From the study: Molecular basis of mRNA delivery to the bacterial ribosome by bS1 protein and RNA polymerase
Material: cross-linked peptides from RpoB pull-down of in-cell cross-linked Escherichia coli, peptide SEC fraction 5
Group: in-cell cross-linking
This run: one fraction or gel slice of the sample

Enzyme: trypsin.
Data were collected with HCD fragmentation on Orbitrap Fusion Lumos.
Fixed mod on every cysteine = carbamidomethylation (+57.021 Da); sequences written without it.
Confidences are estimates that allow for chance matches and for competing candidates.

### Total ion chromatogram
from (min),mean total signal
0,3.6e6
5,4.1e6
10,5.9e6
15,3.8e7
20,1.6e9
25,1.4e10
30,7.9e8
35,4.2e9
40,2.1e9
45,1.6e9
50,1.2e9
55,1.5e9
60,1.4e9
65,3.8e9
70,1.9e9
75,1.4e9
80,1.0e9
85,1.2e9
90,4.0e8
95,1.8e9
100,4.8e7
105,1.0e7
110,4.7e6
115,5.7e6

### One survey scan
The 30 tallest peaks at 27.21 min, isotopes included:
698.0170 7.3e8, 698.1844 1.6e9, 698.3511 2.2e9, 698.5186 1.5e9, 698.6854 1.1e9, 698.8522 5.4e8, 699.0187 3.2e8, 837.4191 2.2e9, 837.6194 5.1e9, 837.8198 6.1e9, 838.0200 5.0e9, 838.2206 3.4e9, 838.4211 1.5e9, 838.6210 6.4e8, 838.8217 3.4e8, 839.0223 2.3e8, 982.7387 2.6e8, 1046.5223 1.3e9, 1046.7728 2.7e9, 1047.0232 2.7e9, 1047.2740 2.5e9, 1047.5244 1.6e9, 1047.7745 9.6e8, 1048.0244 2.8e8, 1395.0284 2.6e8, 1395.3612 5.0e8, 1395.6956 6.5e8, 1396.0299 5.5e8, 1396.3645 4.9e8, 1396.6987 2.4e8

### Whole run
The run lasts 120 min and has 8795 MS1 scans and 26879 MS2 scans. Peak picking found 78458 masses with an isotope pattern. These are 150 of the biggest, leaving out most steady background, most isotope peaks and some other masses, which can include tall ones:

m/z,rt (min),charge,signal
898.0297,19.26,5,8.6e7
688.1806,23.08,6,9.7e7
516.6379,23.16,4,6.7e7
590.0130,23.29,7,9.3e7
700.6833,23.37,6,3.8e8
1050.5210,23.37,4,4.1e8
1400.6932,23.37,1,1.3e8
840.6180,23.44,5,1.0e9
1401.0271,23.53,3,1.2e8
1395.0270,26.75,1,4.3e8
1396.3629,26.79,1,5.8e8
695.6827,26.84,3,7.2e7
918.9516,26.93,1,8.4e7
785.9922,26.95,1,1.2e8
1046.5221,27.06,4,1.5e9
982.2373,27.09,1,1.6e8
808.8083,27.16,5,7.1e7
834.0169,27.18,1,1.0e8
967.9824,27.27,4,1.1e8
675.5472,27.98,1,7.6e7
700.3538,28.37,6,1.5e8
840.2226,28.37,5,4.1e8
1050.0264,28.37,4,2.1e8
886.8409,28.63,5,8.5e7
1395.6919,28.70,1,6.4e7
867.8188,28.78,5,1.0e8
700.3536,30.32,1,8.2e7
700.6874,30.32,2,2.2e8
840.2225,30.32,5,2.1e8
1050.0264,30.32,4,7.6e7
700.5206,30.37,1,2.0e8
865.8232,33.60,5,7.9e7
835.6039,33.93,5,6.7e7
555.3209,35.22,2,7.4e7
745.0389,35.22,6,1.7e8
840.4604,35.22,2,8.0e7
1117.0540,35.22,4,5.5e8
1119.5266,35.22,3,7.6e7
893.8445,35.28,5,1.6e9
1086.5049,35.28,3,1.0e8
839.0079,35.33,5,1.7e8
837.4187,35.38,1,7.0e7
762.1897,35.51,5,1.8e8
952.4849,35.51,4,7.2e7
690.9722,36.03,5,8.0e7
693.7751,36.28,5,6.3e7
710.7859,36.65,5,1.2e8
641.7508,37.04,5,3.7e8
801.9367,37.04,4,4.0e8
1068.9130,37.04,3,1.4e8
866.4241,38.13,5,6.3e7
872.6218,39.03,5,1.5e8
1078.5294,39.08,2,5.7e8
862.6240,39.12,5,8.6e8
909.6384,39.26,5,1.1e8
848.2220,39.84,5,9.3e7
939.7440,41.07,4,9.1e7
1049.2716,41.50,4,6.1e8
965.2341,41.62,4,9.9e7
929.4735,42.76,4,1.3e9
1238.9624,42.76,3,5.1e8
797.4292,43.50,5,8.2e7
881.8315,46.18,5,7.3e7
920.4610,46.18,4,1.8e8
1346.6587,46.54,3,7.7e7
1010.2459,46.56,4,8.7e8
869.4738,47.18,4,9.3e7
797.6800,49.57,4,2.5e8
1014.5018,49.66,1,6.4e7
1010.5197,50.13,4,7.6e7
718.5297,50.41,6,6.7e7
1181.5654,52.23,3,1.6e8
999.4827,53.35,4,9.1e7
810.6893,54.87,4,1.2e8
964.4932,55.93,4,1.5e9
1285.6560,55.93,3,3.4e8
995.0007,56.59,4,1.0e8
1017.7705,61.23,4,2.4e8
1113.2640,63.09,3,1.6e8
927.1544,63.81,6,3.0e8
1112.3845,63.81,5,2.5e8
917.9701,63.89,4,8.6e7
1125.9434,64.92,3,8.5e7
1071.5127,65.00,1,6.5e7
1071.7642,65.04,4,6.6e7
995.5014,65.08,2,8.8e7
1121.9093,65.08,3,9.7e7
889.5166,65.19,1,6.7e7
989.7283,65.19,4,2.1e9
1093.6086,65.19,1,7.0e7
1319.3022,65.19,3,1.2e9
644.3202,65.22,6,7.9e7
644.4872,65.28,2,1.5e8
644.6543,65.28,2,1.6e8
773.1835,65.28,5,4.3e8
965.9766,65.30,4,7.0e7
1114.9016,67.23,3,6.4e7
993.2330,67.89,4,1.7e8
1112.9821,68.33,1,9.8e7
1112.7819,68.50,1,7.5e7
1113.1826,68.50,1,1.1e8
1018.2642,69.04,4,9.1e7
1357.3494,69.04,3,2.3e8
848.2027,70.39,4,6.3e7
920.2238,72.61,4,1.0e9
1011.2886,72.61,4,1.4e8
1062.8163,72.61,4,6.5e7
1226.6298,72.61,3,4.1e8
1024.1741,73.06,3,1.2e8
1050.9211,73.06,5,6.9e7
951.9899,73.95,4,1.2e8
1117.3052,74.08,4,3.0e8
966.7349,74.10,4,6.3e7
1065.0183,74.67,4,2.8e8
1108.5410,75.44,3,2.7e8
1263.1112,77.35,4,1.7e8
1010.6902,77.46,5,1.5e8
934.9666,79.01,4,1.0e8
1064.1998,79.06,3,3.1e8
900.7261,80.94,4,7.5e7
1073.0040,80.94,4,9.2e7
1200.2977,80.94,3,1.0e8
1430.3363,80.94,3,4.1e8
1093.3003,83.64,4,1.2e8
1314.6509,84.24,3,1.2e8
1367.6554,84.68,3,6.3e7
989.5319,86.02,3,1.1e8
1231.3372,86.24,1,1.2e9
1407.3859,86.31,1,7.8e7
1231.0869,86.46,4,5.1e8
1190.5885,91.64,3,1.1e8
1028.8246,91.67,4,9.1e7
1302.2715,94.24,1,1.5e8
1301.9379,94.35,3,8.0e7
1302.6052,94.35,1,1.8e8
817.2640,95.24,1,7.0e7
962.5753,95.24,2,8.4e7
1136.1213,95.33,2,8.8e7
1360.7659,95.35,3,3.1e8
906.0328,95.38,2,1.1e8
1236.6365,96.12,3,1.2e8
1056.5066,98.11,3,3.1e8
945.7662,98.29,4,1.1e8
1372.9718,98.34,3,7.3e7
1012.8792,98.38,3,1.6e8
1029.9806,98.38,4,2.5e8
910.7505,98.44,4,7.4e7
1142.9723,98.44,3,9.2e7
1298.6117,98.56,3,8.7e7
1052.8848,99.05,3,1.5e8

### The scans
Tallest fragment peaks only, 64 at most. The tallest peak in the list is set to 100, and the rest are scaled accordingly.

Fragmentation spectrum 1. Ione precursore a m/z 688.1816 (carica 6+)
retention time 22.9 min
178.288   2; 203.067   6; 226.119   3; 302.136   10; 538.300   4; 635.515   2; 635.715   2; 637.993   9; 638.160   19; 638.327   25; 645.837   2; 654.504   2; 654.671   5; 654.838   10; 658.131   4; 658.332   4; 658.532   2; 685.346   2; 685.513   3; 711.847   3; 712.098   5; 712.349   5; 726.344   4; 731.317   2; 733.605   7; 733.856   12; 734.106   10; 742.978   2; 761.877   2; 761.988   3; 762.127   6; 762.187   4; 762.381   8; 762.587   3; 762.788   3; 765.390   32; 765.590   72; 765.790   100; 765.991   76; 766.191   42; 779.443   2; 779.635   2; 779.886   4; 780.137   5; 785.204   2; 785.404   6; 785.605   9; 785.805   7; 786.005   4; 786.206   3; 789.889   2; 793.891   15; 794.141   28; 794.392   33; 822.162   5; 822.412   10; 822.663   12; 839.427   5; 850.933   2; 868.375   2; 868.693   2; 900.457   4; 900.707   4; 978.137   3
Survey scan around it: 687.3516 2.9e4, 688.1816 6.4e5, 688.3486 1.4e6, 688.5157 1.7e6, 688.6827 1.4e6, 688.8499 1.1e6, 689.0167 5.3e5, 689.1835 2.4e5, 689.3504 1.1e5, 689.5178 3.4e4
Top candidate: SDVPQGAAILGAISGAHHVHQMAEHYGVPVILHTDHCAK (weak, 60%)
From: Fructose-bisphosphate aldolase class 2 (fbaA, P0AB72), if the peptide is right
Assigned peaks: 203.067 is b2 | 302.136 is b3 | 637.993 is y36 6+ | 638.160 is y36 6+ isotope | 638.327 is y36 6+ 2nd isotope | 645.837 is y11 2+ | 654.504 is y37 6+ | 654.671 is y37 6+ isotope | 654.838 is y37 6+ 2nd isotope | 685.346 is precursor-NH3 6+ | 685.513 is precursor-NH3 6+ isotope | 726.344 is b8 | 731.317 is y6 | 839.427 is b9 | 868.375 is y7

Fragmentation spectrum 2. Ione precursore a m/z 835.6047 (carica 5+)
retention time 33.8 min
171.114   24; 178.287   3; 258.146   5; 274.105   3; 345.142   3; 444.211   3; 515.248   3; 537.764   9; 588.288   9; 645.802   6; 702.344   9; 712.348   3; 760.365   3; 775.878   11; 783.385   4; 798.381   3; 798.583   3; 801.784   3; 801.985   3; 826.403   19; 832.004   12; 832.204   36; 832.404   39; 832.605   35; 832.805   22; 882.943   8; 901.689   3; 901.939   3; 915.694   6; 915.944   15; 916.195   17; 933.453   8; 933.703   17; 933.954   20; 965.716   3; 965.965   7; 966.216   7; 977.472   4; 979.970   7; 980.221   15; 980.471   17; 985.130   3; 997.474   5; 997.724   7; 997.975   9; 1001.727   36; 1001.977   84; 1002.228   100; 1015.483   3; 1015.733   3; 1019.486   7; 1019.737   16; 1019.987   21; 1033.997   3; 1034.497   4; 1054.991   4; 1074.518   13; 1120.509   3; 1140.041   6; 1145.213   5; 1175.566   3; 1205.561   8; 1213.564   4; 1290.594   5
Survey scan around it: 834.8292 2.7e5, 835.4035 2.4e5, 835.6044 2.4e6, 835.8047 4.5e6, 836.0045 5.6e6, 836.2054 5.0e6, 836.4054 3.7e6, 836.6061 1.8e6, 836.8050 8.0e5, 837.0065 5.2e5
Top candidate: VASGEAGGITQHIGAYHVETENGMITFLDTPGHAAFTSMR (strong, 90%)
From: Translation initiation factor IF-2 (infB, P0A706)
Assigned peaks: 171.114 is b2 | 258.146 is b3 | 274.105 is int SGE | 345.142 is int TEN | 444.211 is b5 | 515.248 is b6 | 537.764 is y10 2+ | 588.288 is y11 2+ | 645.802 is y12 2+ | 702.344 is y13 2+ | 712.348 is y6 | 760.365 is b23 3+ | 775.878 is y14 2+ | 783.385 is y7 | 826.403 is y15 2+ | 832.004 is precursor-H2O 5+ | 832.204 is precursor-NH3 5+ | 832.404 is precursor-NH3 5+ isotope | 832.605 is precursor-NH3 5+ 2nd isotope | 832.805 is precursor-NH3 5+ 3rd isotope | 882.943 is y16 2+ | 977.472 is y9 | 985.130 is y27 3+ | 1033.997 is y19 2+ | 1034.497 is y19 2+ isotope | 1074.518 is y10 | 1140.041 is b23 2+ | 1175.566 is y11 | 1205.561 is b24 2+ | 1213.564 is y22 2+ | 1290.594 is y12

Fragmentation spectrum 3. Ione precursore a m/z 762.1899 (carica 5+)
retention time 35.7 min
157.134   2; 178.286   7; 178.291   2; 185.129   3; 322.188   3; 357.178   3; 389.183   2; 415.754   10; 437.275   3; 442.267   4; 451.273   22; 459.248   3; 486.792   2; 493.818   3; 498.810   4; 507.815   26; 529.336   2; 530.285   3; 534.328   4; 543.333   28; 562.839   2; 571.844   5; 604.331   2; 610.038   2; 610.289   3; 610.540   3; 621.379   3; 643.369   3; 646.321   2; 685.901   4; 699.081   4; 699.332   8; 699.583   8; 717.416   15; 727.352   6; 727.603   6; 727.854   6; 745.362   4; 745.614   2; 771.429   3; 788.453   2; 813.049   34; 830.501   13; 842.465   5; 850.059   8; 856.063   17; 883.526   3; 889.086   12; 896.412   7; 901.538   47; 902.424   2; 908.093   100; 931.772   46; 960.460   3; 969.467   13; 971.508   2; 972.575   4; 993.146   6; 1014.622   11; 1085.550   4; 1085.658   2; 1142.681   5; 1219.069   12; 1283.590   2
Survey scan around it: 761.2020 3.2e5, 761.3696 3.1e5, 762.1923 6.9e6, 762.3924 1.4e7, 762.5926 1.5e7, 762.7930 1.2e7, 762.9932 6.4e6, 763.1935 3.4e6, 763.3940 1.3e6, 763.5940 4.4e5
Top candidate: KTSSLSILAIAGVEPYQEKPGEEYMNEAQLAHFR (very strong, 99%)
From: RNA polymerase-binding transcription factor DksA (dksA, P0ABS3)
Assigned peaks: 157.134 is int LA-CO | 185.129 is int LA | 322.188 is y2 | 357.178 is int AGVE | 389.183 is int PYQ | 415.754 is b8 2+ | 442.267 is b9-H2O 2+ | 451.273 is b9 2+ | 459.248 is y3 | 498.810 is b10-H2O 2+ | 507.815 is b10 2+ | 530.285 is y4 | 534.328 is b11-H2O 2+ | 543.333 is b11 2+ | 562.839 is b12-H2O 2+ | 571.844 is b12 2+ | 604.331 is b6 | 621.379 is b13 2+ | 643.369 is y5 | 646.321 is int PYQEK | 685.901 is b14 2+ | 717.416 is b7 | 771.429 is y6 | 813.049 is y20 3+ | 830.501 is b8 | 842.465 is y7 | 856.063 is y21 3+ | 883.526 is b9-H2O | 889.086 is y22 3+ | 896.412 is y15 2+ | 901.538 is b9 | 908.093 is y23 3+ | 931.772 is y24 3+ | 960.460 is y16 2+ | 969.467 is y25 3+ | 971.508 is y8 | 993.146 is y26 3+ | 1014.622 is b10 | 1085.550 is y9 | 1085.658 is b11 | 1142.681 is b12 | 1219.069 is y20 2+ | 1283.590 is y21 2+

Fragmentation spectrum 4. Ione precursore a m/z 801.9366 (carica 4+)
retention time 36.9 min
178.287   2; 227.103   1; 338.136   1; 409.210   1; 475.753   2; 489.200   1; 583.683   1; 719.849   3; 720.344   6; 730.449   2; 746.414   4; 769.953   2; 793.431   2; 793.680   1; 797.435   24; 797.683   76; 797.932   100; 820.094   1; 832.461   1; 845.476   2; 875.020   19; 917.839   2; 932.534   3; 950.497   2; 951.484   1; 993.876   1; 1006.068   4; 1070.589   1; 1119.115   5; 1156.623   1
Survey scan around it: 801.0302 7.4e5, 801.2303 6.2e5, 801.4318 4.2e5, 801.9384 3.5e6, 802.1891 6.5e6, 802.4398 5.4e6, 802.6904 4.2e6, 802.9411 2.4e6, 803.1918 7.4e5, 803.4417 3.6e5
Top candidate: QPEVKEEKPEFDPILLRPVDDLELTVR (strong, 90%)
From: DNA-directed RNA polymerase subunit alpha (rpoA, P0A7Z6)
Assigned peaks: 227.103 is int PE | 338.136 is b3-NH3 | 475.753 is b8-H2O 2+ | 489.200 is int PEFD | 583.683 is y15 3+ | 719.849 is b12-H2O 2+ | 720.344 is b12-NH3 2+ | 730.449 is y6 | 746.414 is y19 3+ | 769.953 is y13 2+ | 797.435 is precursor-H2O 4+ | 797.683 is precursor-NH3 4+ | 797.932 is precursor-NH3 4+ isotope | 845.476 is y7 | 875.020 is y15 2+ | 917.839 is y23 3+ | 932.534 is y16 2+ | 950.497 is b8-H2O | 951.484 is b8-NH3 | 993.876 is y25 3+ | 1006.068 is y17 2+ | 1070.589 is y18 2+ | 1119.115 is y19 2+ | 1156.623 is y10

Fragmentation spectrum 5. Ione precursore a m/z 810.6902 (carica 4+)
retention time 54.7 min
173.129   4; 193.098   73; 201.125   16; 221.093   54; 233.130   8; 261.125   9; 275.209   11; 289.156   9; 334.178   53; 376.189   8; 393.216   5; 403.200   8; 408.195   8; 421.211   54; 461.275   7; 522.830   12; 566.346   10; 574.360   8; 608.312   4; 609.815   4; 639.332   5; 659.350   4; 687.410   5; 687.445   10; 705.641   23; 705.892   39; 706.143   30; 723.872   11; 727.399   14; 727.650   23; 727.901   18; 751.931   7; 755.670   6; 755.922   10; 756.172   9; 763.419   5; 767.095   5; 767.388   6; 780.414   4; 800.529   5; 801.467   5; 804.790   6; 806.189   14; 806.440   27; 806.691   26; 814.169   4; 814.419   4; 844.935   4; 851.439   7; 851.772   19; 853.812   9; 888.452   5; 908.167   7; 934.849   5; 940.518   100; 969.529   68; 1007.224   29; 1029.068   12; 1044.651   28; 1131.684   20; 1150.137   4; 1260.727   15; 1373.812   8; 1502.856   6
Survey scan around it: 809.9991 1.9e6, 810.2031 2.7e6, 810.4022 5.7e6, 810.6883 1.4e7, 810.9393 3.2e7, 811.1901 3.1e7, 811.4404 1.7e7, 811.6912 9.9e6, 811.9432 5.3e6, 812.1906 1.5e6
Top candidate: GYLSPYFINKPETGAVELESPFILLADKK (very strong, 99%)
From: Chaperonin GroEL (groEL, P0A6F7)
Assigned peaks: 173.129 is int LS-CO | 193.098 is a2 | 201.125 is int LS | 221.093 is b2 | 233.130 is int PY-CO | 261.125 is int PY | 275.209 is y2 | 334.178 is b3 | 393.216 is a4 | 403.200 is b4-H2O | 408.195 is int PYF | 421.211 is b4 | 461.275 is y4 | 522.830 is y9 2+ | 566.346 is y10 2+ | 574.360 is y5 | 687.410 is y12 2+ | 687.445 is y6 | 727.399 is y26 4+ | 727.650 is y26 4+ isotope | 727.901 is y26 4+ 2nd isotope | 751.931 is y13 2+ | 755.670 is y27 4+ | 755.922 is y27 4+ isotope | 756.172 is y27 4+ 2nd isotope | 763.419 is int PYFINK | 767.095 is y21 3+ | 800.529 is y7 | 801.467 is y14 2+ | 804.790 is y22 3+ | 806.189 is precursor-H2O 4+ | 806.440 is precursor-NH3 4+ | 806.691 is precursor-NH3 4+ isotope | 853.812 is y23 3+ | 908.167 is y24 3+ | 940.518 is y25 3+ | 969.529 is y26 3+ | 1007.224 is y27 3+ | 1029.068 is y19 2+ | 1044.651 is y9 | 1131.684 is y10 | 1150.137 is y21 2+ | 1260.727 is y11 | 1373.812 is y12 | 1502.856 is y13

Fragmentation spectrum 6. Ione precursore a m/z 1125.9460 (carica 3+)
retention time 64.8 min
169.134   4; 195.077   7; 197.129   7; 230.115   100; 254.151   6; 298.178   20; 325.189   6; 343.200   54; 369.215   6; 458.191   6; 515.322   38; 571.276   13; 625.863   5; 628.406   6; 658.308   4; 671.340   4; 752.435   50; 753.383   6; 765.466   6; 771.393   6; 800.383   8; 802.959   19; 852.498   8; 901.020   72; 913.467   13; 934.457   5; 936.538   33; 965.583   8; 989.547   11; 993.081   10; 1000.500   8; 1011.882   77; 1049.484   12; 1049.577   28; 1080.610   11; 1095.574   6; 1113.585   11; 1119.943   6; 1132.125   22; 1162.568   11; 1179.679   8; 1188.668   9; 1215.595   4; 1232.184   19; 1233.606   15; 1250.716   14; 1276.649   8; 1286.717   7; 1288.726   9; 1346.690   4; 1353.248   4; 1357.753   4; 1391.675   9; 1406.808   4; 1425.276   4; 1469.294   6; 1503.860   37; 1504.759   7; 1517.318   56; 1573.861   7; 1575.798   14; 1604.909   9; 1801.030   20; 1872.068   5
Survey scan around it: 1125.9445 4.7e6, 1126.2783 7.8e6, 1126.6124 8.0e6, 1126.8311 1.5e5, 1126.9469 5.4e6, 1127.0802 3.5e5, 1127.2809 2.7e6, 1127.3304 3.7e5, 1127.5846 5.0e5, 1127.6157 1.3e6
Top candidate: TQLPSGSELSLYDIAPVTPGVAVDLSHIPTAVK (very strong, 99%)
From: Malate dehydrogenase (mdh, P61891)
Assigned peaks: 169.134 is int PV-CO | 197.129 is int PV | 230.115 is b2 | 254.151 is int PGV | 298.178 is int LPS | 325.189 is b3-H2O | 343.200 is b3 | 369.215 is int APVT | 458.191 is int PSGSE | 515.322 is y5 | 571.276 is int PSGSEL | 625.863 is y12 2+ | 628.406 is y6 | 671.340 is b7 | 752.435 is y15 2+ | 765.466 is y7 | 800.383 is b8 | 802.959 is y16 2+ | 852.498 is y8 | 901.020 is y18 2+ | 913.467 is b9 | 936.538 is y19 2+ | 965.583 is y9 | 993.081 is y20 2+ | 1000.500 is b10 | 1011.882 is y30 3+ | 1049.577 is y31 3+ | 1080.610 is y10 | 1095.574 is b11-H2O | 1113.585 is b11 | 1119.943 is precursor-H2O 3+ | 1132.125 is y22 2+ | 1179.679 is y11 | 1188.668 is y23 2+ | 1232.184 is y24 2+ | 1250.716 is y12 | 1276.649 is b12 | 1288.726 is y25 2+ | 1353.248 is y26 2+ | 1391.675 is b13 | 1406.808 is y14 | 1425.276 is y28 2+ | 1503.860 is y15 | 1504.759 is b14 | 1517.318 is y30 2+ | 1573.861 is y31 2+ | 1575.798 is b15 | 1604.909 is y16 | 1801.030 is y18 | 1872.068 is y19

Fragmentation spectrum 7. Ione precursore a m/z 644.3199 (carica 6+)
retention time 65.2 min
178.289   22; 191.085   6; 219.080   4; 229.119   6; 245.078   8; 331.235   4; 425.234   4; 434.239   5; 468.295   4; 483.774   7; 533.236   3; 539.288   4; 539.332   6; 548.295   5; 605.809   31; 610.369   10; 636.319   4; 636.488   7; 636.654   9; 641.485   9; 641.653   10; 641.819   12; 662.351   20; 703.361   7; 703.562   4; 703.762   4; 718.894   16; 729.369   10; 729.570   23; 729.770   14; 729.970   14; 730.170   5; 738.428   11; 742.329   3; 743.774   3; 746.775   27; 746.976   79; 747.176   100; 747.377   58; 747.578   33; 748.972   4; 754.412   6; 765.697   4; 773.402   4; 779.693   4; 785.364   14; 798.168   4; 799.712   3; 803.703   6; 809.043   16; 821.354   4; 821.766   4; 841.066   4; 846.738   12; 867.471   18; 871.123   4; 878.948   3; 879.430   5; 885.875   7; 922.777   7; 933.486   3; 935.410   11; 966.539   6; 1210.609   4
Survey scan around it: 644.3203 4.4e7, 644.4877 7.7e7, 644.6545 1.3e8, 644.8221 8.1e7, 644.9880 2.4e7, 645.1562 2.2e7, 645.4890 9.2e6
Top candidate: MSMGHEVVGHWFNEEVKENLALLDEVEQAAHALK (very strong, 99%)
From: UPF0231 protein YacL (yacL, P0A8E6)
Assigned peaks: 191.085 is a2 | 219.080 is b2 | 331.235 is y3 | 425.234 is y8-H2O 2+ | 434.239 is y8 2+ | 468.295 is y4 | 483.774 is y9 2+ | 533.236 is b10 2+ | 539.288 is y10-H2O 2+ | 539.332 is y5 | 548.295 is y10 2+ | 605.809 is y11 2+ | 610.369 is y6 | 641.485 is precursor-NH3 6+ | 641.653 is precursor-NH3 6+ isotope | 641.819 is precursor-NH3 6+ 2nd isotope | 662.351 is y12 2+ | 718.894 is y13 2+ | 738.428 is y7 | 754.412 is y14 2+ | 785.364 is b20 3+ | 809.043 is b21 3+ | 821.354 is b14 2+ | 821.766 is y22 3+ | 846.738 is b22 3+ | 867.471 is y8 | 885.875 is b15 2+ | 922.777 is b24 3+ | 935.410 is b16 2+ | 966.539 is y9 | 1210.609 is y11

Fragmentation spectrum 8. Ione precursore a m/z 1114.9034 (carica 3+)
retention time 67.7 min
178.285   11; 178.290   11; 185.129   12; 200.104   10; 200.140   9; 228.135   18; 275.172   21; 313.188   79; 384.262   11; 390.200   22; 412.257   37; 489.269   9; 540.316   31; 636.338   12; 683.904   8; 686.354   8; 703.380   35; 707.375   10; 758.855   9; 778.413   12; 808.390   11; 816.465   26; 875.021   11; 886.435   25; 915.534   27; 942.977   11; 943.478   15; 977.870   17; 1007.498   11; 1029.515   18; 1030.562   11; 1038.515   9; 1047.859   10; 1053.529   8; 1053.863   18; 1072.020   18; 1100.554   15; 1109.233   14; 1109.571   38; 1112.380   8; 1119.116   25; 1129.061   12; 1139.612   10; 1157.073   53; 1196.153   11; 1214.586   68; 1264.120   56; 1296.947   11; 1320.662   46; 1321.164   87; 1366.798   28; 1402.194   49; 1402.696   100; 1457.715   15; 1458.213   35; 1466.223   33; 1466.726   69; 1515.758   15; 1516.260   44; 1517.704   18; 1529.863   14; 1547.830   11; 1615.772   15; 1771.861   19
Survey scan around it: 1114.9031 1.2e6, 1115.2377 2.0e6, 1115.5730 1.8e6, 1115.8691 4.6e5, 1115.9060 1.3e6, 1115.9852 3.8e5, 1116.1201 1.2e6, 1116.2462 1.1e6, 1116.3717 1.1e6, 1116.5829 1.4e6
Top candidate: IAQVQYLVDGLEEIGVVCQQAGGHAAFVDAGK (very strong, 99%)
From: Tryptophanase (tnaA, Q8XB34)
Assigned peaks: 185.129 is b2 | 200.104 is int AQ | 200.140 is int QV-CO | 228.135 is int QV | 275.172 is y3 | 313.188 is b3 | 384.262 is a4 | 390.200 is y4 | 412.257 is b4 | 489.269 is y5 | 540.316 is b5 | 636.338 is y6 | 686.354 is b6-NH3 | 703.380 is b6 | 707.375 is y7 | 758.855 is y15 2+ | 778.413 is y8 | 808.390 is y16 2+ | 816.465 is b7 | 886.435 is y18 2+ | 915.534 is b8 | 942.977 is y19 2+ | 943.478 is y19 2+ isotope | 1007.498 is y20 2+ | 1029.515 is y11 | 1030.562 is b9 | 1053.529 is y30 3+ | 1053.863 is y30 3+ isotope | 1072.020 is y21 2+ | 1100.554 is y12 | 1109.233 is precursor-NH3 3+ | 1109.571 is precursor-NH3 3+ isotope | 1157.073 is y23 2+ | 1214.586 is y24 2+ | 1264.120 is y25 2+ | 1320.662 is y26 2+ | 1321.164 is y26 2+ isotope | 1402.194 is y27 2+ | 1402.696 is y27 2+ isotope | 1457.715 is y28-NH3 2+ | 1458.213 is y28-NH3 2+ isotope | 1466.223 is y28 2+ | 1466.726 is y28 2+ isotope | 1515.758 is y29 2+ | 1516.260 is y29 2+ isotope | 1615.772 is y16 | 1771.861 is y18

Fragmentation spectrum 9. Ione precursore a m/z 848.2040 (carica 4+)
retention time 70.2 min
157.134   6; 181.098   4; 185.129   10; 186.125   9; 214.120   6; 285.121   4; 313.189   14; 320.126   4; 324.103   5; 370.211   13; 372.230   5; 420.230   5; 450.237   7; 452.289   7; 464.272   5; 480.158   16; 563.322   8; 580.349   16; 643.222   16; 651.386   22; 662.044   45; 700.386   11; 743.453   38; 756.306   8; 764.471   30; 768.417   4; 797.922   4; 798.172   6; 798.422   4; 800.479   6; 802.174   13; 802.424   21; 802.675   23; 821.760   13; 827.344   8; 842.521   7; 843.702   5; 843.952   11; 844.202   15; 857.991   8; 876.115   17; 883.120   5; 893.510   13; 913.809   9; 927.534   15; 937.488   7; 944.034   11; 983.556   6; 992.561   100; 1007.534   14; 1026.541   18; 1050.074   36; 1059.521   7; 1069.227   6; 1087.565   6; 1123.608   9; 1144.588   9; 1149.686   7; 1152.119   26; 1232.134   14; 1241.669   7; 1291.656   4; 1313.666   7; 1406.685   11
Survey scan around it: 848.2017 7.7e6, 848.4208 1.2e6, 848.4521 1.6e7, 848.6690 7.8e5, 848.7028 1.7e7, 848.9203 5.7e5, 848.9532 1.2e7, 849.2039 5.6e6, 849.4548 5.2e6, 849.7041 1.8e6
Top candidate: LAQGPIALYCGFDPTADSLHLGHLVPLLCLK (very strong, 99%)
From: Tyrosine--tRNA ligase (tyrS, P0AGK0)
Assigned peaks: 157.134 is a2 | 185.129 is b2 | 313.189 is b3 | 320.126 is int GFD | 324.103 is int YC | 370.211 is b4 | 372.230 is y6 2+ | 420.230 is y3 | 450.237 is b5-NH3 | 480.158 is int CGFD | 563.322 is b6-NH3 | 580.349 is b6 | 651.386 is b7 | 662.044 is y18 3+ | 700.386 is y19 3+ | 743.453 is y6 | 764.471 is b8 | 768.417 is y21 3+ | 800.479 is y14 2+ | 802.174 is y29 4+ | 802.424 is y29 4+ isotope | 802.675 is y29 4+ 2nd isotope | 821.760 is y22 3+ | 842.521 is y7 | 843.702 is precursor-H2O 4+ | 843.952 is precursor-NH3 4+ | 844.202 is precursor-NH3 4+ isotope | 857.991 is y15 2+ | 876.115 is y23 3+ | 883.120 is b25 3+ | 893.510 is y16 2+ | 913.809 is y24 3+ | 927.534 is b9 | 937.488 is y25 3+ | 944.034 is y17 2+ | 983.556 is y18-H2O 2+ | 992.561 is y18 2+ | 1007.534 is y27 3+ | 1026.541 is y28 3+ | 1050.074 is y19 2+ | 1069.227 is y29 3+ | 1087.565 is b10 | 1123.608 is y20 2+ | 1144.588 is b11 | 1149.686 is y10 | 1152.119 is y21 2+ | 1232.134 is y22 2+ | 1291.656 is b12 | 1313.666 is y23 2+ | 1406.685 is b13

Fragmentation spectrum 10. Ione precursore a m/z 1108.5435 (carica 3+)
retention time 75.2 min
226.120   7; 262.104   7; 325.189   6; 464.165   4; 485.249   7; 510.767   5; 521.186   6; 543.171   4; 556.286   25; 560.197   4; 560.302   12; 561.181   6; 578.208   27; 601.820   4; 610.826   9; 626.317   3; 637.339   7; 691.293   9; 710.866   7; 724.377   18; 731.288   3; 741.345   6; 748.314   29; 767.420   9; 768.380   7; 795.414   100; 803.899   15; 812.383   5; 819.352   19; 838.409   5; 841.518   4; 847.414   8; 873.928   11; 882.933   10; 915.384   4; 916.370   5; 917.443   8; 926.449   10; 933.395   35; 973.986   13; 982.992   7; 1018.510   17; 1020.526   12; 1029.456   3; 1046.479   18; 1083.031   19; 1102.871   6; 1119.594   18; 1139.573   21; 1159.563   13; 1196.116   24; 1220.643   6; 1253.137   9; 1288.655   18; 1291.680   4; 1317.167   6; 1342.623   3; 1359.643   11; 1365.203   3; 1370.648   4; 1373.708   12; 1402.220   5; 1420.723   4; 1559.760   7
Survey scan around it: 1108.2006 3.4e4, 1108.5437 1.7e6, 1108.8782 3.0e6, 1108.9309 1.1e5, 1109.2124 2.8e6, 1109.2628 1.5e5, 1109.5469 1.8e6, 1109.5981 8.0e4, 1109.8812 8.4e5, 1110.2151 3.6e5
Top candidate: RAAGEAPAAPQVTAEDASASLAELLNAGLGGSDNE (very strong, 99%)
From: DNA-directed RNA polymerase subunit beta' (rpoC, P0A8T8)
Assigned peaks: 226.120 is int PQ | 262.104 is y2 | 325.189 is int PQV | 464.165 is y4 | 485.249 is b5 | 510.767 is b11 2+ | 521.186 is y5 | 556.286 is b6 | 560.197 is y6-H2O | 560.302 is b12 2+ | 561.181 is y6-NH3 | 578.208 is y6 | 601.820 is b13-H2O 2+ | 610.826 is b13 2+ | 626.317 is int PQVTAE | 637.339 is b14-H2O 2+ | 691.293 is y7 | 710.866 is b15 2+ | 724.377 is b8 | 731.288 is y8-NH3 | 748.314 is y8 | 767.420 is a9 | 768.380 is b16 2+ | 795.414 is b9 | 803.899 is b17 2+ | 819.352 is y9 | 838.409 is b18-H2O 2+ | 847.414 is b18 2+ | 873.928 is b19-H2O 2+ | 882.933 is b19 2+ | 915.384 is y10-H2O | 916.370 is y10-NH3 | 917.443 is b20-H2O 2+ | 926.449 is b20 2+ | 933.395 is y10 | 973.986 is b21-H2O 2+ | 982.992 is b21 2+ | 1018.510 is b22 2+ | 1020.526 is b11 | 1029.456 is y11-NH3 | 1046.479 is y11 | 1083.031 is b23 2+ | 1102.871 is precursor-NH3 3+ | 1119.594 is b12 | 1139.573 is b24 2+ | 1159.563 is y12 | 1196.116 is b25 2+ | 1220.643 is b13 | 1253.137 is b26 2+ | 1288.655 is b27 2+ | 1291.680 is b14 | 1317.167 is b28 2+ | 1342.623 is y14-NH3 | 1359.643 is y14 | 1365.203 is b29-NH3 2+ | 1373.708 is b29 2+ | 1402.220 is b30 2+ | 1420.723 is b15 | 1559.760 is y16

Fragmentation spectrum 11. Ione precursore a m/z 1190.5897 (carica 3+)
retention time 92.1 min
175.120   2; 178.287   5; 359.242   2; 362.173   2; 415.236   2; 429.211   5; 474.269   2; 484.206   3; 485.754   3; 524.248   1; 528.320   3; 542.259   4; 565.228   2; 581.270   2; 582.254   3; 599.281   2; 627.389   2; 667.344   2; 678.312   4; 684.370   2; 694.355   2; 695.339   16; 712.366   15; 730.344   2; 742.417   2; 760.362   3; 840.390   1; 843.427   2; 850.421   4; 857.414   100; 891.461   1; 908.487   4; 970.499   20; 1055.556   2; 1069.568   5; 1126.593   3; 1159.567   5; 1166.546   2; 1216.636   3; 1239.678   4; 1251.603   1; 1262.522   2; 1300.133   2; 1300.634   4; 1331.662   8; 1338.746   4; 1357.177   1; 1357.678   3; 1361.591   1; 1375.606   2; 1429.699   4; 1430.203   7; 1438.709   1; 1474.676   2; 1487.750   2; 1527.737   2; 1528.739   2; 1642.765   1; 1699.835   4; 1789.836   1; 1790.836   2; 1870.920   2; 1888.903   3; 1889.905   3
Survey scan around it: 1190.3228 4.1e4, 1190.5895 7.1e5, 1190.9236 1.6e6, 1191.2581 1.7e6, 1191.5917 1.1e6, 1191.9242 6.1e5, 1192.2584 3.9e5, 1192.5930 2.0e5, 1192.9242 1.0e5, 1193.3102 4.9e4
Top candidate: EANNLGIPVFAIVDTNSDPDGVDFVIPGNDDAIR (very strong, 99%)
From: Small ribosomal subunit protein uS2 (rpsB, P0A7V2)
Assigned peaks: 175.120 is y1 | 359.242 is y3 | 362.173 is int VDF | 415.236 is int PVFA | 429.211 is y8 2+ | 474.269 is y4 | 484.206 is int PDGVD | 485.754 is y9 2+ | 524.248 is b5-H2O | 528.320 is int PVFAI | 542.259 is b5 | 581.270 is b6-H2O | 582.254 is b6-NH3 | 599.281 is b6 | 627.389 is int PVFAIV | 684.370 is a7 | 694.355 is b7-H2O | 695.339 is b7-NH3 | 712.366 is b7 | 760.362 is y7 | 840.390 is y8-NH3 | 850.421 is y16 2+ | 857.414 is y8 | 891.461 is b9-NH3 | 908.487 is b9 | 970.499 is y9 | 1055.556 is b10 | 1069.568 is y10 | 1126.593 is b11 | 1216.636 is y11 | 1239.678 is b12 | 1331.662 is y12 | 1338.746 is b13 | 1429.699 is y27 2+ | 1430.203 is y27 2+ isotope | 1487.750 is y14 | 1699.835 is y16 | 1870.920 is b18

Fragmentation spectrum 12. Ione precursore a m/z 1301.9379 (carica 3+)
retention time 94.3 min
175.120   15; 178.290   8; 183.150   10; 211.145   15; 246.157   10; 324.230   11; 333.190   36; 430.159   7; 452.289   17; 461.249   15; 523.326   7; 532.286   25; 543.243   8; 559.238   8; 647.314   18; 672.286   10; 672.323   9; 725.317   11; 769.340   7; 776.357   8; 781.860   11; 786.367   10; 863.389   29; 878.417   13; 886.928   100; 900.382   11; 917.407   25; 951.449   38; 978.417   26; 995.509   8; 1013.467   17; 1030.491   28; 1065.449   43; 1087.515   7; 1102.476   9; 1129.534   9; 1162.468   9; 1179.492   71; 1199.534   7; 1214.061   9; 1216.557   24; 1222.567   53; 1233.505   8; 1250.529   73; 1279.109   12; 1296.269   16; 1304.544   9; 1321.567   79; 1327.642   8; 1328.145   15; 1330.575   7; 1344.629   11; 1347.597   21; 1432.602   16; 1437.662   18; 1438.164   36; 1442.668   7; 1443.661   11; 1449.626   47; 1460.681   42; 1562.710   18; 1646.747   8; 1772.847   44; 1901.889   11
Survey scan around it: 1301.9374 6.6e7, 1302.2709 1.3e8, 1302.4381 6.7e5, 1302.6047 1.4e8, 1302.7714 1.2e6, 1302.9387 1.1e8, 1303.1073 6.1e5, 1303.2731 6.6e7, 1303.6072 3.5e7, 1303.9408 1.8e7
Top candidate: LSNDELNMLGEMIGEQDIEPLLQAANSDSEDAQSAR (very strong, 99%)
From: RNA polymerase-associated protein RapA (rapA, P60241)
Assigned peaks: 175.120 is y1 | 183.150 is int PL-CO | 211.145 is int PL | 246.157 is y2 | 324.230 is int PLL | 333.190 is y3 | 430.159 is int GEQD | 452.289 is int PLLQ | 461.249 is y4 | 523.326 is int PLLQA | 532.286 is y5 | 559.238 is b5 | 647.314 is y6 | 672.323 is b6 | 725.317 is y14 2+ | 769.340 is b7-NH3 | 776.357 is y7 | 781.860 is y15 2+ | 786.367 is b7 | 863.389 is y8 | 878.417 is y17-NH3 2+ | 886.928 is y17 2+ | 900.382 is b8-NH3 | 917.407 is b8 | 951.449 is y18 2+ | 978.417 is y9 | 1013.467 is b9-NH3 | 1030.491 is b9 | 1065.449 is y10 | 1087.515 is b10 | 1129.534 is y21 2+ | 1162.468 is y11-NH3 | 1179.492 is y11 | 1199.534 is b11-NH3 | 1214.061 is y23-NH3 2+ | 1216.557 is b11 | 1222.567 is y23 2+ | 1233.505 is y12-NH3 | 1250.529 is y12 | 1279.109 is y24 2+ | 1296.269 is precursor-NH3 3+ | 1304.544 is y13-NH3 | 1321.567 is y13 | 1330.575 is b12-NH3 | 1344.629 is y25 2+ | 1347.597 is b12 | 1432.602 is y14-NH3 | 1437.662 is y27 2+ | 1438.164 is y27 2+ isotope | 1442.668 is b13-H2O | 1443.661 is b13-NH3 | 1449.626 is y14 | 1460.681 is b13 | 1562.710 is y15 | 1646.747 is b15 | 1772.847 is y17 | 1901.889 is y18

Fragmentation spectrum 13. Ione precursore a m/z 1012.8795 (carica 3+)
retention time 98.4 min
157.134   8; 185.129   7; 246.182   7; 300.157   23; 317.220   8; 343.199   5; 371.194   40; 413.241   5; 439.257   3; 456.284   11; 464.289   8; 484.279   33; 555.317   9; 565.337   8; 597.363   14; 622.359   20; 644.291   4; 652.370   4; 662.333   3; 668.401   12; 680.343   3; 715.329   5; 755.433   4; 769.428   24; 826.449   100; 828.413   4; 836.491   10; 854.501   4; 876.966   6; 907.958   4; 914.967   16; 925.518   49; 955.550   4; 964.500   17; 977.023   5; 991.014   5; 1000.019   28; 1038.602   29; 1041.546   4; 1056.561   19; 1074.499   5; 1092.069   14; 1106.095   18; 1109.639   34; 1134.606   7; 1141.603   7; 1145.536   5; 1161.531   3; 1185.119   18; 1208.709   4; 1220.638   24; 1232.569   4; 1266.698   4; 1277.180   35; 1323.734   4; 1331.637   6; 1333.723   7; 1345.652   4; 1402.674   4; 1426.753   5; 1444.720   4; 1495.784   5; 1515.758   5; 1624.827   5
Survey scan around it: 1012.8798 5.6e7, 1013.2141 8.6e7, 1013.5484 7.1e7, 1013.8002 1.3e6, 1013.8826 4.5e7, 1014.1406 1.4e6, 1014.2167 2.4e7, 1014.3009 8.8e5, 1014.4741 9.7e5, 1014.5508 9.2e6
Top candidate: ALDAIIASVTESLKEGDDVALVGFGTFAVK (very strong, 99%)
From: DNA-binding protein HU-beta (hupB, P0ACF6)
Assigned peaks: 157.134 is a2 | 185.129 is b2 | 246.182 is y2 | 300.157 is b3 | 317.220 is y3 | 343.199 is a4 | 371.194 is b4 | 413.241 is int LDAI | 456.284 is a5 | 464.289 is y4 | 484.279 is b5 | 565.337 is y5 | 597.363 is b6 | 622.359 is y6 | 668.401 is b7 | 755.433 is b8 | 769.428 is y7 | 826.449 is y8 | 836.491 is b9-H2O | 854.501 is b9 | 876.966 is y17 2+ | 914.967 is b18 2+ | 925.518 is y9 | 955.550 is b10 | 964.500 is b19 2+ | 977.023 is y19 2+ | 991.014 is b20-H2O 2+ | 1000.019 is b20 2+ | 1038.602 is y10 | 1041.546 is y20 2+ | 1056.561 is b21 2+ | 1092.069 is y21 2+ | 1106.095 is b22 2+ | 1109.639 is y11 | 1134.606 is b23 2+ | 1141.603 is y22 2+ | 1185.119 is y23 2+ | 1208.709 is y12 | 1220.638 is y24 2+ | 1266.698 is b13-H2O | 1277.180 is y25 2+ | 1323.734 is y13 | 1333.723 is y26 2+ | 1426.753 is y28 2+ | 1495.784 is y15 | 1624.827 is y16

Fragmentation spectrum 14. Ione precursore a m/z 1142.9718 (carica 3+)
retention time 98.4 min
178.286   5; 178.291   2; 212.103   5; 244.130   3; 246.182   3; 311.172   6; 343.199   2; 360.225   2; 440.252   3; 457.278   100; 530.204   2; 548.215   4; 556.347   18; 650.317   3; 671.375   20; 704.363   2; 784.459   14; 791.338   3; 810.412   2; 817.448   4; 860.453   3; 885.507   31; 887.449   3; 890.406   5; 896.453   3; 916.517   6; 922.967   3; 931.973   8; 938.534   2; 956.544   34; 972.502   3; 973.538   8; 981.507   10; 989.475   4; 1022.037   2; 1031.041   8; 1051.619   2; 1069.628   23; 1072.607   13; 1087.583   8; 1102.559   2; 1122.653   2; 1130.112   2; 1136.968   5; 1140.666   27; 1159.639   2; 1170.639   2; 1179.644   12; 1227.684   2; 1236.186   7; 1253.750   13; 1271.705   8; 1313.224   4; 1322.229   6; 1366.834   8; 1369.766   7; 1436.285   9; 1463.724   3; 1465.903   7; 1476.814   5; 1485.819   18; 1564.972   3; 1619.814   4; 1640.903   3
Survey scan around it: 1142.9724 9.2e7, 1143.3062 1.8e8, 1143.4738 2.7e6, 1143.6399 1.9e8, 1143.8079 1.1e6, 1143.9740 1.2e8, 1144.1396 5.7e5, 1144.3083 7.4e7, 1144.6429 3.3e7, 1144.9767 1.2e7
Top candidate: GVSYDKPIIVSCGSGVTAAVVLLALATLDVPNVK (very strong, 99%)
From: 3-mercaptopyruvate sulfurtransferase (sseA, P58388)
Assigned peaks: 212.103 is int PN | 244.130 is b3 | 246.182 is y2 | 311.172 is int VPN | 343.199 is y3-NH3 | 360.225 is y3 | 440.252 is y4-NH3 | 457.278 is y4 | 556.347 is y5 | 650.317 is b6 | 671.375 is y6 | 784.459 is y7 | 810.412 is b16 2+ | 860.453 is b8 | 885.507 is y8 | 887.449 is b18-H2O 2+ | 896.453 is b18 2+ | 922.967 is b19-H2O 2+ | 931.973 is b19 2+ | 938.534 is y9-H2O | 956.544 is y9 | 972.502 is b20-H2O 2+ | 973.538 is b9 | 981.507 is b20 2+ | 1022.037 is b21-H2O 2+ | 1031.041 is b21 2+ | 1051.619 is y10-H2O | 1069.628 is y10 | 1072.607 is b10 | 1087.583 is b22 2+ | 1122.653 is y11-H2O | 1136.968 is precursor-H2O 3+ | 1140.666 is y11 | 1159.639 is b11 | 1170.639 is b24-H2O 2+ | 1179.644 is b24 2+ | 1227.684 is y25 2+ | 1236.186 is b25 2+ | 1253.750 is y12 | 1271.705 is b26 2+ | 1313.224 is b27-H2O 2+ | 1322.229 is b27 2+ | 1366.834 is y13 | 1369.766 is b28-H2O 2+ | 1436.285 is b29 2+ | 1463.724 is b14 | 1465.903 is y14 | 1476.814 is b30-H2O 2+ | 1485.819 is b30 2+ | 1564.972 is y15 | 1619.814 is b16 | 1640.903 is b33 2+

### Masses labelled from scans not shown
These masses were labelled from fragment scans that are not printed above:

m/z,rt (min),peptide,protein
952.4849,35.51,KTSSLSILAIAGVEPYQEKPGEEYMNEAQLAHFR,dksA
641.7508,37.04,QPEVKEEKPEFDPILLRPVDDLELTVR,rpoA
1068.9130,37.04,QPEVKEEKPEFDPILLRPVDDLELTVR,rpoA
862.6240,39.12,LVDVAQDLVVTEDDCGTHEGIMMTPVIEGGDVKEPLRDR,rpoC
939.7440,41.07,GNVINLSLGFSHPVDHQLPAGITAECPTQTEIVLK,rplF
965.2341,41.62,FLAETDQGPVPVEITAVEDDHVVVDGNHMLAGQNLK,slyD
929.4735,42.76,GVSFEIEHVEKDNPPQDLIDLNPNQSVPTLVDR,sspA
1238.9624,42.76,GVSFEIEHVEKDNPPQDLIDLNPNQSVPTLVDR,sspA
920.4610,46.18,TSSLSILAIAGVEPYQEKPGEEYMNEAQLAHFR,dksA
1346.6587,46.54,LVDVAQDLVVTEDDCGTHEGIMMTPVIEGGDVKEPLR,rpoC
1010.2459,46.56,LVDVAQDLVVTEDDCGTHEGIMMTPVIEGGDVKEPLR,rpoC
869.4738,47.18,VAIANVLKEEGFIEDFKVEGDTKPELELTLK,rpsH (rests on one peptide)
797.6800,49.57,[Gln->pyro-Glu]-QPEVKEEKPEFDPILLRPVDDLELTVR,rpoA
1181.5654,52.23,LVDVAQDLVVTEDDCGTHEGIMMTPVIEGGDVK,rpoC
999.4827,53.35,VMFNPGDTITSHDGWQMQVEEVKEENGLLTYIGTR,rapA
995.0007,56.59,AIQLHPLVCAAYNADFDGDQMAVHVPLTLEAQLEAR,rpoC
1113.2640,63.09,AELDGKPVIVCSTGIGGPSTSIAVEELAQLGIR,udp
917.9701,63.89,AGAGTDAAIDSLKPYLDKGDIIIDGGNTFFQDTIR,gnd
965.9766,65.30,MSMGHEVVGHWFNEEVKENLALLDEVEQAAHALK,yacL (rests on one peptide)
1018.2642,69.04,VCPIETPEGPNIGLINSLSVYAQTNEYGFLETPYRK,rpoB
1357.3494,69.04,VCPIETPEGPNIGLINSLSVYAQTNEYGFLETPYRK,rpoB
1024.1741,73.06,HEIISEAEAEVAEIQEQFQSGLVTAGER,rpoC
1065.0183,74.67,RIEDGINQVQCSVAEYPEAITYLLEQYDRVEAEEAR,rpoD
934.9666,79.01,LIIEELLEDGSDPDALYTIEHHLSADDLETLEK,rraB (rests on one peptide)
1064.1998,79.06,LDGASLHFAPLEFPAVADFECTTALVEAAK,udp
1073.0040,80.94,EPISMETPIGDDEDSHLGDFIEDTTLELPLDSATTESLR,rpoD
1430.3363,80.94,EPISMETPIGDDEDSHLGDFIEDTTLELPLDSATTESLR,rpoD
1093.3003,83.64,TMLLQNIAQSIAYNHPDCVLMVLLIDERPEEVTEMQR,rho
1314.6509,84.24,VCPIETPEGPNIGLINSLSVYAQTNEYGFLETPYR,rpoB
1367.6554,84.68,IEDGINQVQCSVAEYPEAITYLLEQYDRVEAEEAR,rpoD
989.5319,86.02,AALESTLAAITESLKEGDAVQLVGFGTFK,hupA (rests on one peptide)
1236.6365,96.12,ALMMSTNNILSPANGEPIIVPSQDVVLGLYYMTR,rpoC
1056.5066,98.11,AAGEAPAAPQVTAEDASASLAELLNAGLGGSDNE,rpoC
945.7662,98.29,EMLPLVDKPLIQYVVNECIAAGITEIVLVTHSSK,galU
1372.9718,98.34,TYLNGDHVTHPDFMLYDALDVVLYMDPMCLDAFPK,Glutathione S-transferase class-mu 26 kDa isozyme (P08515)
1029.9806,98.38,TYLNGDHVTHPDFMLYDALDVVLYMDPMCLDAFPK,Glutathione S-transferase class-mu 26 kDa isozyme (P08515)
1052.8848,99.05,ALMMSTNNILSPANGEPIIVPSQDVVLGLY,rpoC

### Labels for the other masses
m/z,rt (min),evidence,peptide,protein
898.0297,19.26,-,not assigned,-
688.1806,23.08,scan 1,SDVPQGAAILGAISGAHHVHQMAEHYGVPVILHTDHCAK (uncertain),"fbaA, if the peptide is right"
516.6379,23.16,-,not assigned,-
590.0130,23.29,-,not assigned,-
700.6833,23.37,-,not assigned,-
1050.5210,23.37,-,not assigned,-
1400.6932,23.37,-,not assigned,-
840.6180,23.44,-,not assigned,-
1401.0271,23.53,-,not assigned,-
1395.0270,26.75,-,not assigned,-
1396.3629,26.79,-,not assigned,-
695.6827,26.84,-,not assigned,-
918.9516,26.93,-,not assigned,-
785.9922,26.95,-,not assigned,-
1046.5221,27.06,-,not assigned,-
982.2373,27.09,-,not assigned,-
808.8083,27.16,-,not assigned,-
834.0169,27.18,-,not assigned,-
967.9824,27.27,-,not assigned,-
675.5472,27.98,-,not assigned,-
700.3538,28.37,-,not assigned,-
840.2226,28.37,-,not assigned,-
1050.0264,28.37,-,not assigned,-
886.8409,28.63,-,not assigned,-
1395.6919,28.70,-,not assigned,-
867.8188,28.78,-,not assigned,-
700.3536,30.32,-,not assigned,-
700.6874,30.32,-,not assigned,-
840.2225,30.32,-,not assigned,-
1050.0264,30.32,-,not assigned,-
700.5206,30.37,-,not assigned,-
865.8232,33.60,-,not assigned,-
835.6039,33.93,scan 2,VASGEAGGITQHIGAYHVETENGMITFLDTPGHAAFTSMR,infB
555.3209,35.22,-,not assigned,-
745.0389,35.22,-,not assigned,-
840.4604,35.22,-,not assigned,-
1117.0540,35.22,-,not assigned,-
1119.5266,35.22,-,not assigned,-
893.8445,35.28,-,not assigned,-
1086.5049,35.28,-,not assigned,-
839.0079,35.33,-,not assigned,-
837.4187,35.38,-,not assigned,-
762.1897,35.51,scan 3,KTSSLSILAIAGVEPYQEKPGEEYMNEAQLAHFR,dksA
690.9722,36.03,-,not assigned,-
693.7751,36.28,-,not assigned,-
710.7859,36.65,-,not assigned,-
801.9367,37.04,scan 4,QPEVKEEKPEFDPILLRPVDDLELTVR,rpoA
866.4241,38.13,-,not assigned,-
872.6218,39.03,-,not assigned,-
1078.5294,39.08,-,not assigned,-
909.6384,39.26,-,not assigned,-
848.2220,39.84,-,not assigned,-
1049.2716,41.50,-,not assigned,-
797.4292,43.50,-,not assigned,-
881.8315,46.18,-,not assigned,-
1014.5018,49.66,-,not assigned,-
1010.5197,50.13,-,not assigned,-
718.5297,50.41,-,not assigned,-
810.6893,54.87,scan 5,GYLSPYFINKPETGAVELESPFILLADKK,groEL
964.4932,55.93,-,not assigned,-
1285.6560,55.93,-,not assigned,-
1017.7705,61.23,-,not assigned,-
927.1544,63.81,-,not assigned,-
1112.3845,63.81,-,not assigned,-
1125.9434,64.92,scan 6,TQLPSGSELSLYDIAPVTPGVAVDLSHIPTAVK,mdh
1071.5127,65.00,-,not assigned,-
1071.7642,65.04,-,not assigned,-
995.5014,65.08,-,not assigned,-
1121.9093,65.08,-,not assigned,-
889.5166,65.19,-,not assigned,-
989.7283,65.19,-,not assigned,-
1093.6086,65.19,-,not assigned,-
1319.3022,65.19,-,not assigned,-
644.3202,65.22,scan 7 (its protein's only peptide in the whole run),MSMGHEVVGHWFNEEVKENLALLDEVEQAAHALK,yacL (rests on one peptide)
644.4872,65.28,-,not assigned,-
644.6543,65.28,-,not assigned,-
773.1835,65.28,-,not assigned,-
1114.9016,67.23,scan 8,IAQVQYLVDGLEEIGVVCQQAGGHAAFVDAGK,tnaA
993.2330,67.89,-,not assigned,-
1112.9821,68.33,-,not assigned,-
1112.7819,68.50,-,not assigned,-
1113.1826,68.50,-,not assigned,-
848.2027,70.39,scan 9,LAQGPIALYCGFDPTADSLHLGHLVPLLCLK,tyrS
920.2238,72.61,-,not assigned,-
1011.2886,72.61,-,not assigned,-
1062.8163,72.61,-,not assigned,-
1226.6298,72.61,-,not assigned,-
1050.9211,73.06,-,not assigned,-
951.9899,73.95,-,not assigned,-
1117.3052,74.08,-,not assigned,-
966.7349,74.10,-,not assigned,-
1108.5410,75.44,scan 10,RAAGEAPAAPQVTAEDASASLAELLNAGLGGSDNE,rpoC
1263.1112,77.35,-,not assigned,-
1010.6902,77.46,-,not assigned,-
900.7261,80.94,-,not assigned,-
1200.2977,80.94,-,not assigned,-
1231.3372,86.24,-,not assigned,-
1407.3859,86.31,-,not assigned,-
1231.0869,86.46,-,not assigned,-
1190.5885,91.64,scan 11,EANNLGIPVFAIVDTNSDPDGVDFVIPGNDDAIR,rpsB
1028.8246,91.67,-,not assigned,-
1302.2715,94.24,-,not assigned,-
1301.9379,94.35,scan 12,LSNDELNMLGEMIGEQDIEPLLQAANSDSEDAQSAR,rapA
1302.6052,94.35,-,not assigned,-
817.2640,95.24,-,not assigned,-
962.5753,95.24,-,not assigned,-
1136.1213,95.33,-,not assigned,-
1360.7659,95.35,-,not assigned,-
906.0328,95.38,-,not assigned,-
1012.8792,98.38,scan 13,ALDAIIASVTESLKEGDDVALVGFGTFAVK,hupB
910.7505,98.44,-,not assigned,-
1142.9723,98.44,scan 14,GVSYDKPIIVSCGSGVTAAVVLLALATLDVPNVK,sseA
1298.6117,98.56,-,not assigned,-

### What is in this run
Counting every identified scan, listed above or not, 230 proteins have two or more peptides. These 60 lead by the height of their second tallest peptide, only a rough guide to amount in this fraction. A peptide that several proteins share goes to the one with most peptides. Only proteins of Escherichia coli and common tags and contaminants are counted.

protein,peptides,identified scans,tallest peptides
"DNA-directed RNA polymerase subunit beta' (rpoC, P0A8T8)",40,710,8.7e8 8.6e8 8.5e8
"DNA-directed RNA polymerase subunit alpha (rpoA, P0A7Z6)",10,173,2.6e9 4.0e8 1.1e7
"RNA polymerase-binding transcription factor DksA (dksA, P0ABS3)",7,58,1.8e8 1.8e8 1.0e7
"Uridine phosphorylase (udp, P12758)",4,42,3.1e8 1.6e8 2.9e6
"DNA-directed RNA polymerase subunit beta (rpoB, P0A8V4)",16,253,2.3e8 1.2e8 9.6e7
"RNA polymerase sigma factor RpoD (rpoD, P00579)",8,31,2.8e8 9.2e7 6.3e7
"RNA polymerase-associated protein RapA (rapA, P60241)",11,112,9.1e7 8.0e7 4.6e7
"Translation initiation factor IF-2 (infB, P0A706)",9,34,9.5e7 6.7e7 1.3e7
"Transcription termination/antitermination protein NusA (nusA, P0AFF8)",13,54,9.9e8 5.9e7 5.4e7
"Tryptophanase (tnaA, Q8XB34)",8,29,6.4e7 3.1e7 1.6e7
"Universal stress protein A (uspA, P0AED2)",3,19,1.0e8 3.1e7 1.5e7
"Elongation factor G (fusA, P0A6N0)",7,34,6.1e7 2.4e7 3.8e6
"Inosine-5'-monophosphate dehydrogenase (guaB, P0ADG8)",2,4,3.6e7 2.4e7
"Bifunctional aldehyde-alcohol dehydrogenase AdhE (adhE, P0A9Q8)",5,24,2.4e7 2.2e7 3.3e6
"Transketolase 1 (tktA, P27302)",4,23,2.9e7 1.8e7 4.1e6
"Glutathione S-transferase class-mu 26 kDa isozyme (P08515, Schistosoma japonicum)",5,82,2.5e8 1.5e7 7.8e5
"CTP synthase (pyrG, P0A7E7)",5,25,2.5e7 1.3e7 3.6e6
"RNA polymerase sigma-54 factor (rpoN, P24255)",3,14,1.4e7 1.3e7 7.7e6
"PTS system glucose-specific EIIA component (crr, P69783)",3,9,2.1e7 1.2e7 3.7e4
"D-tagatose-1,6-bisphosphate aldolase subunit GatZ (gatZ, P0C8J8)",3,27,2.0e7 1.0e7 4.4e5
"Phenylalanine--tRNA ligase beta subunit (pheT, P07395)",6,23,1.9e7 1.0e7 6.3e6
"Glutamine synthetase (glnA, P0A9C7)",4,16,1.2e7 9.0e6 7.4e5
"Pyruvate dehydrogenase E1 component (aceE, P0AFG9)",7,17,2.6e7 8.9e6 4.0e6
"Phosphoglycerate kinase (pgk, Q8XD03)",3,33,4.9e7 8.4e6 2.5e6
"Bacterial non-heme ferritin (ftnA, P0A9A0)",3,11,3.2e7 7.6e6 5.1e6
"Glyoxylate/hydroxypyruvate reductase B (tkrA, P58220) (or a close relative)",3,11,8.7e6 7.4e6 2.6e6
"Uncharacterized protein YjjI (yjjI, P37342)",3,7,1.5e7 7.3e6 3.5e5
"Serine--tRNA ligase (serS, P0A8L3)",3,14,1.5e7 6.6e6 3.5e6
"Chaperonin GroEL (groEL, P0A6F7)",5,32,1.2e8 6.2e6 6.1e6
"3-mercaptopyruvate sulfurtransferase (sseA, P58388)",2,18,9.2e7 6.1e6
"Galactokinase (galK, P0A6T4)",3,38,2.7e7 5.7e6 2.0e6
"USG-1 protein (usg, P08390)",3,12,2.3e7 5.7e6 2.3e6
"tRNA-2-methylthio-N(6)-dimethylallyladenosine synthase (miaB, P0AEI3)",2,5,7.6e6 5.7e6
"DNA gyrase subunit A (gyrA, P0AES4)",5,15,1.7e7 5.6e6 2.5e6
"PEP-dependent dihydroxyacetone kinase, phosphoryl donor subunit DhaM (dhaM, P37349)",2,7,5.5e7 5.4e6
"UvrABC system protein B (uvrB, P0A8F9)",3,4,1.5e7 5.4e6 2.7e6
"Aspartate ammonia-lyase (aspA, Q8XDS0)",5,24,6.4e6 5.2e6 4.3e6
"Chaperone protein DnaK (dnaK, P0A6Z0)",6,16,3.5e7 5.2e6 2.6e6
"Nus factor SuhB (suhB, P0ADG6)",5,16,5.4e6 5.2e6 7.7e5
"UTP--glucose-1-phosphate uridylyltransferase (galU, P0AEP5)",2,8,1.1e8 5.0e6
"Fructose-bisphosphate aldolase class 2 (fbaA, P0AB72)",6,22,9.7e7 4.7e6 2.6e6
"Threonine synthase (thrC, P00934)",3,5,1.1e7 4.7e6 0
"Small ribosomal subunit protein uS15 (rpsO, Q8X9M2)",2,10,5.2e7 4.4e6
"NADP-dependent malic enzyme (maeB, P76558)",4,8,7.0e6 4.4e6 1.7e6
"Ribosome-associated factor Y (yfiA, P0AD51)",3,9,4.1e6 3.7e6 0
"KHG/KDPG aldolase (eda, P0A957)",2,4,1.2e7 3.7e6
"D-erythrose-4-phosphate dehydrogenase (epd, P0A9B8)",3,5,1.7e7 3.4e6 7.7e5
"Lysine--tRNA ligase (lysS, Q8XD57)",4,34,2.2e7 3.3e6 3.0e6
"Peptide chain release factor 3 (prfC, P0A7I6)",2,5,1.8e7 3.3e6
"Phosphopentomutase (deoB, P0A6K8)",2,7,4.1e6 3.1e6
"Transcription-repair-coupling factor (mfd, P30958)",2,7,4.2e6 3.1e6
"ATP synthase subunit alpha (atpA, P0ABB2)",3,9,1.8e7 3.0e6 8.8e5
"Large ribosomal subunit protein bL12 (rplL, P0A7K4)",3,58,7.1e6 2.9e6 3.0e5
"Small ribosomal subunit protein bS1 (rpsA, P0AG69)",2,11,1.2e7 2.9e6
"Large ribosomal subunit protein uL6 (rplF, P0AG57)",3,16,9.1e7 2.8e6 0
"Phosphoenolpyruvate-protein phosphotransferase (ptsI, P08839)",8,12,6.2e6 2.8e6 5.3e5
"Uncharacterized protein YdcY (ydcY, P64457)",2,8,6.5e6 2.8e6
"GMP reductase (guaC, P60560)",3,6,3.9e6 2.8e6 5.1e5
"Maltodextrin phosphorylase (malP, P00490)",2,5,5.3e7 2.7e6
"Signal recognition particle protein (ffh, P0AGD9)",2,10,6.9e6 2.6e6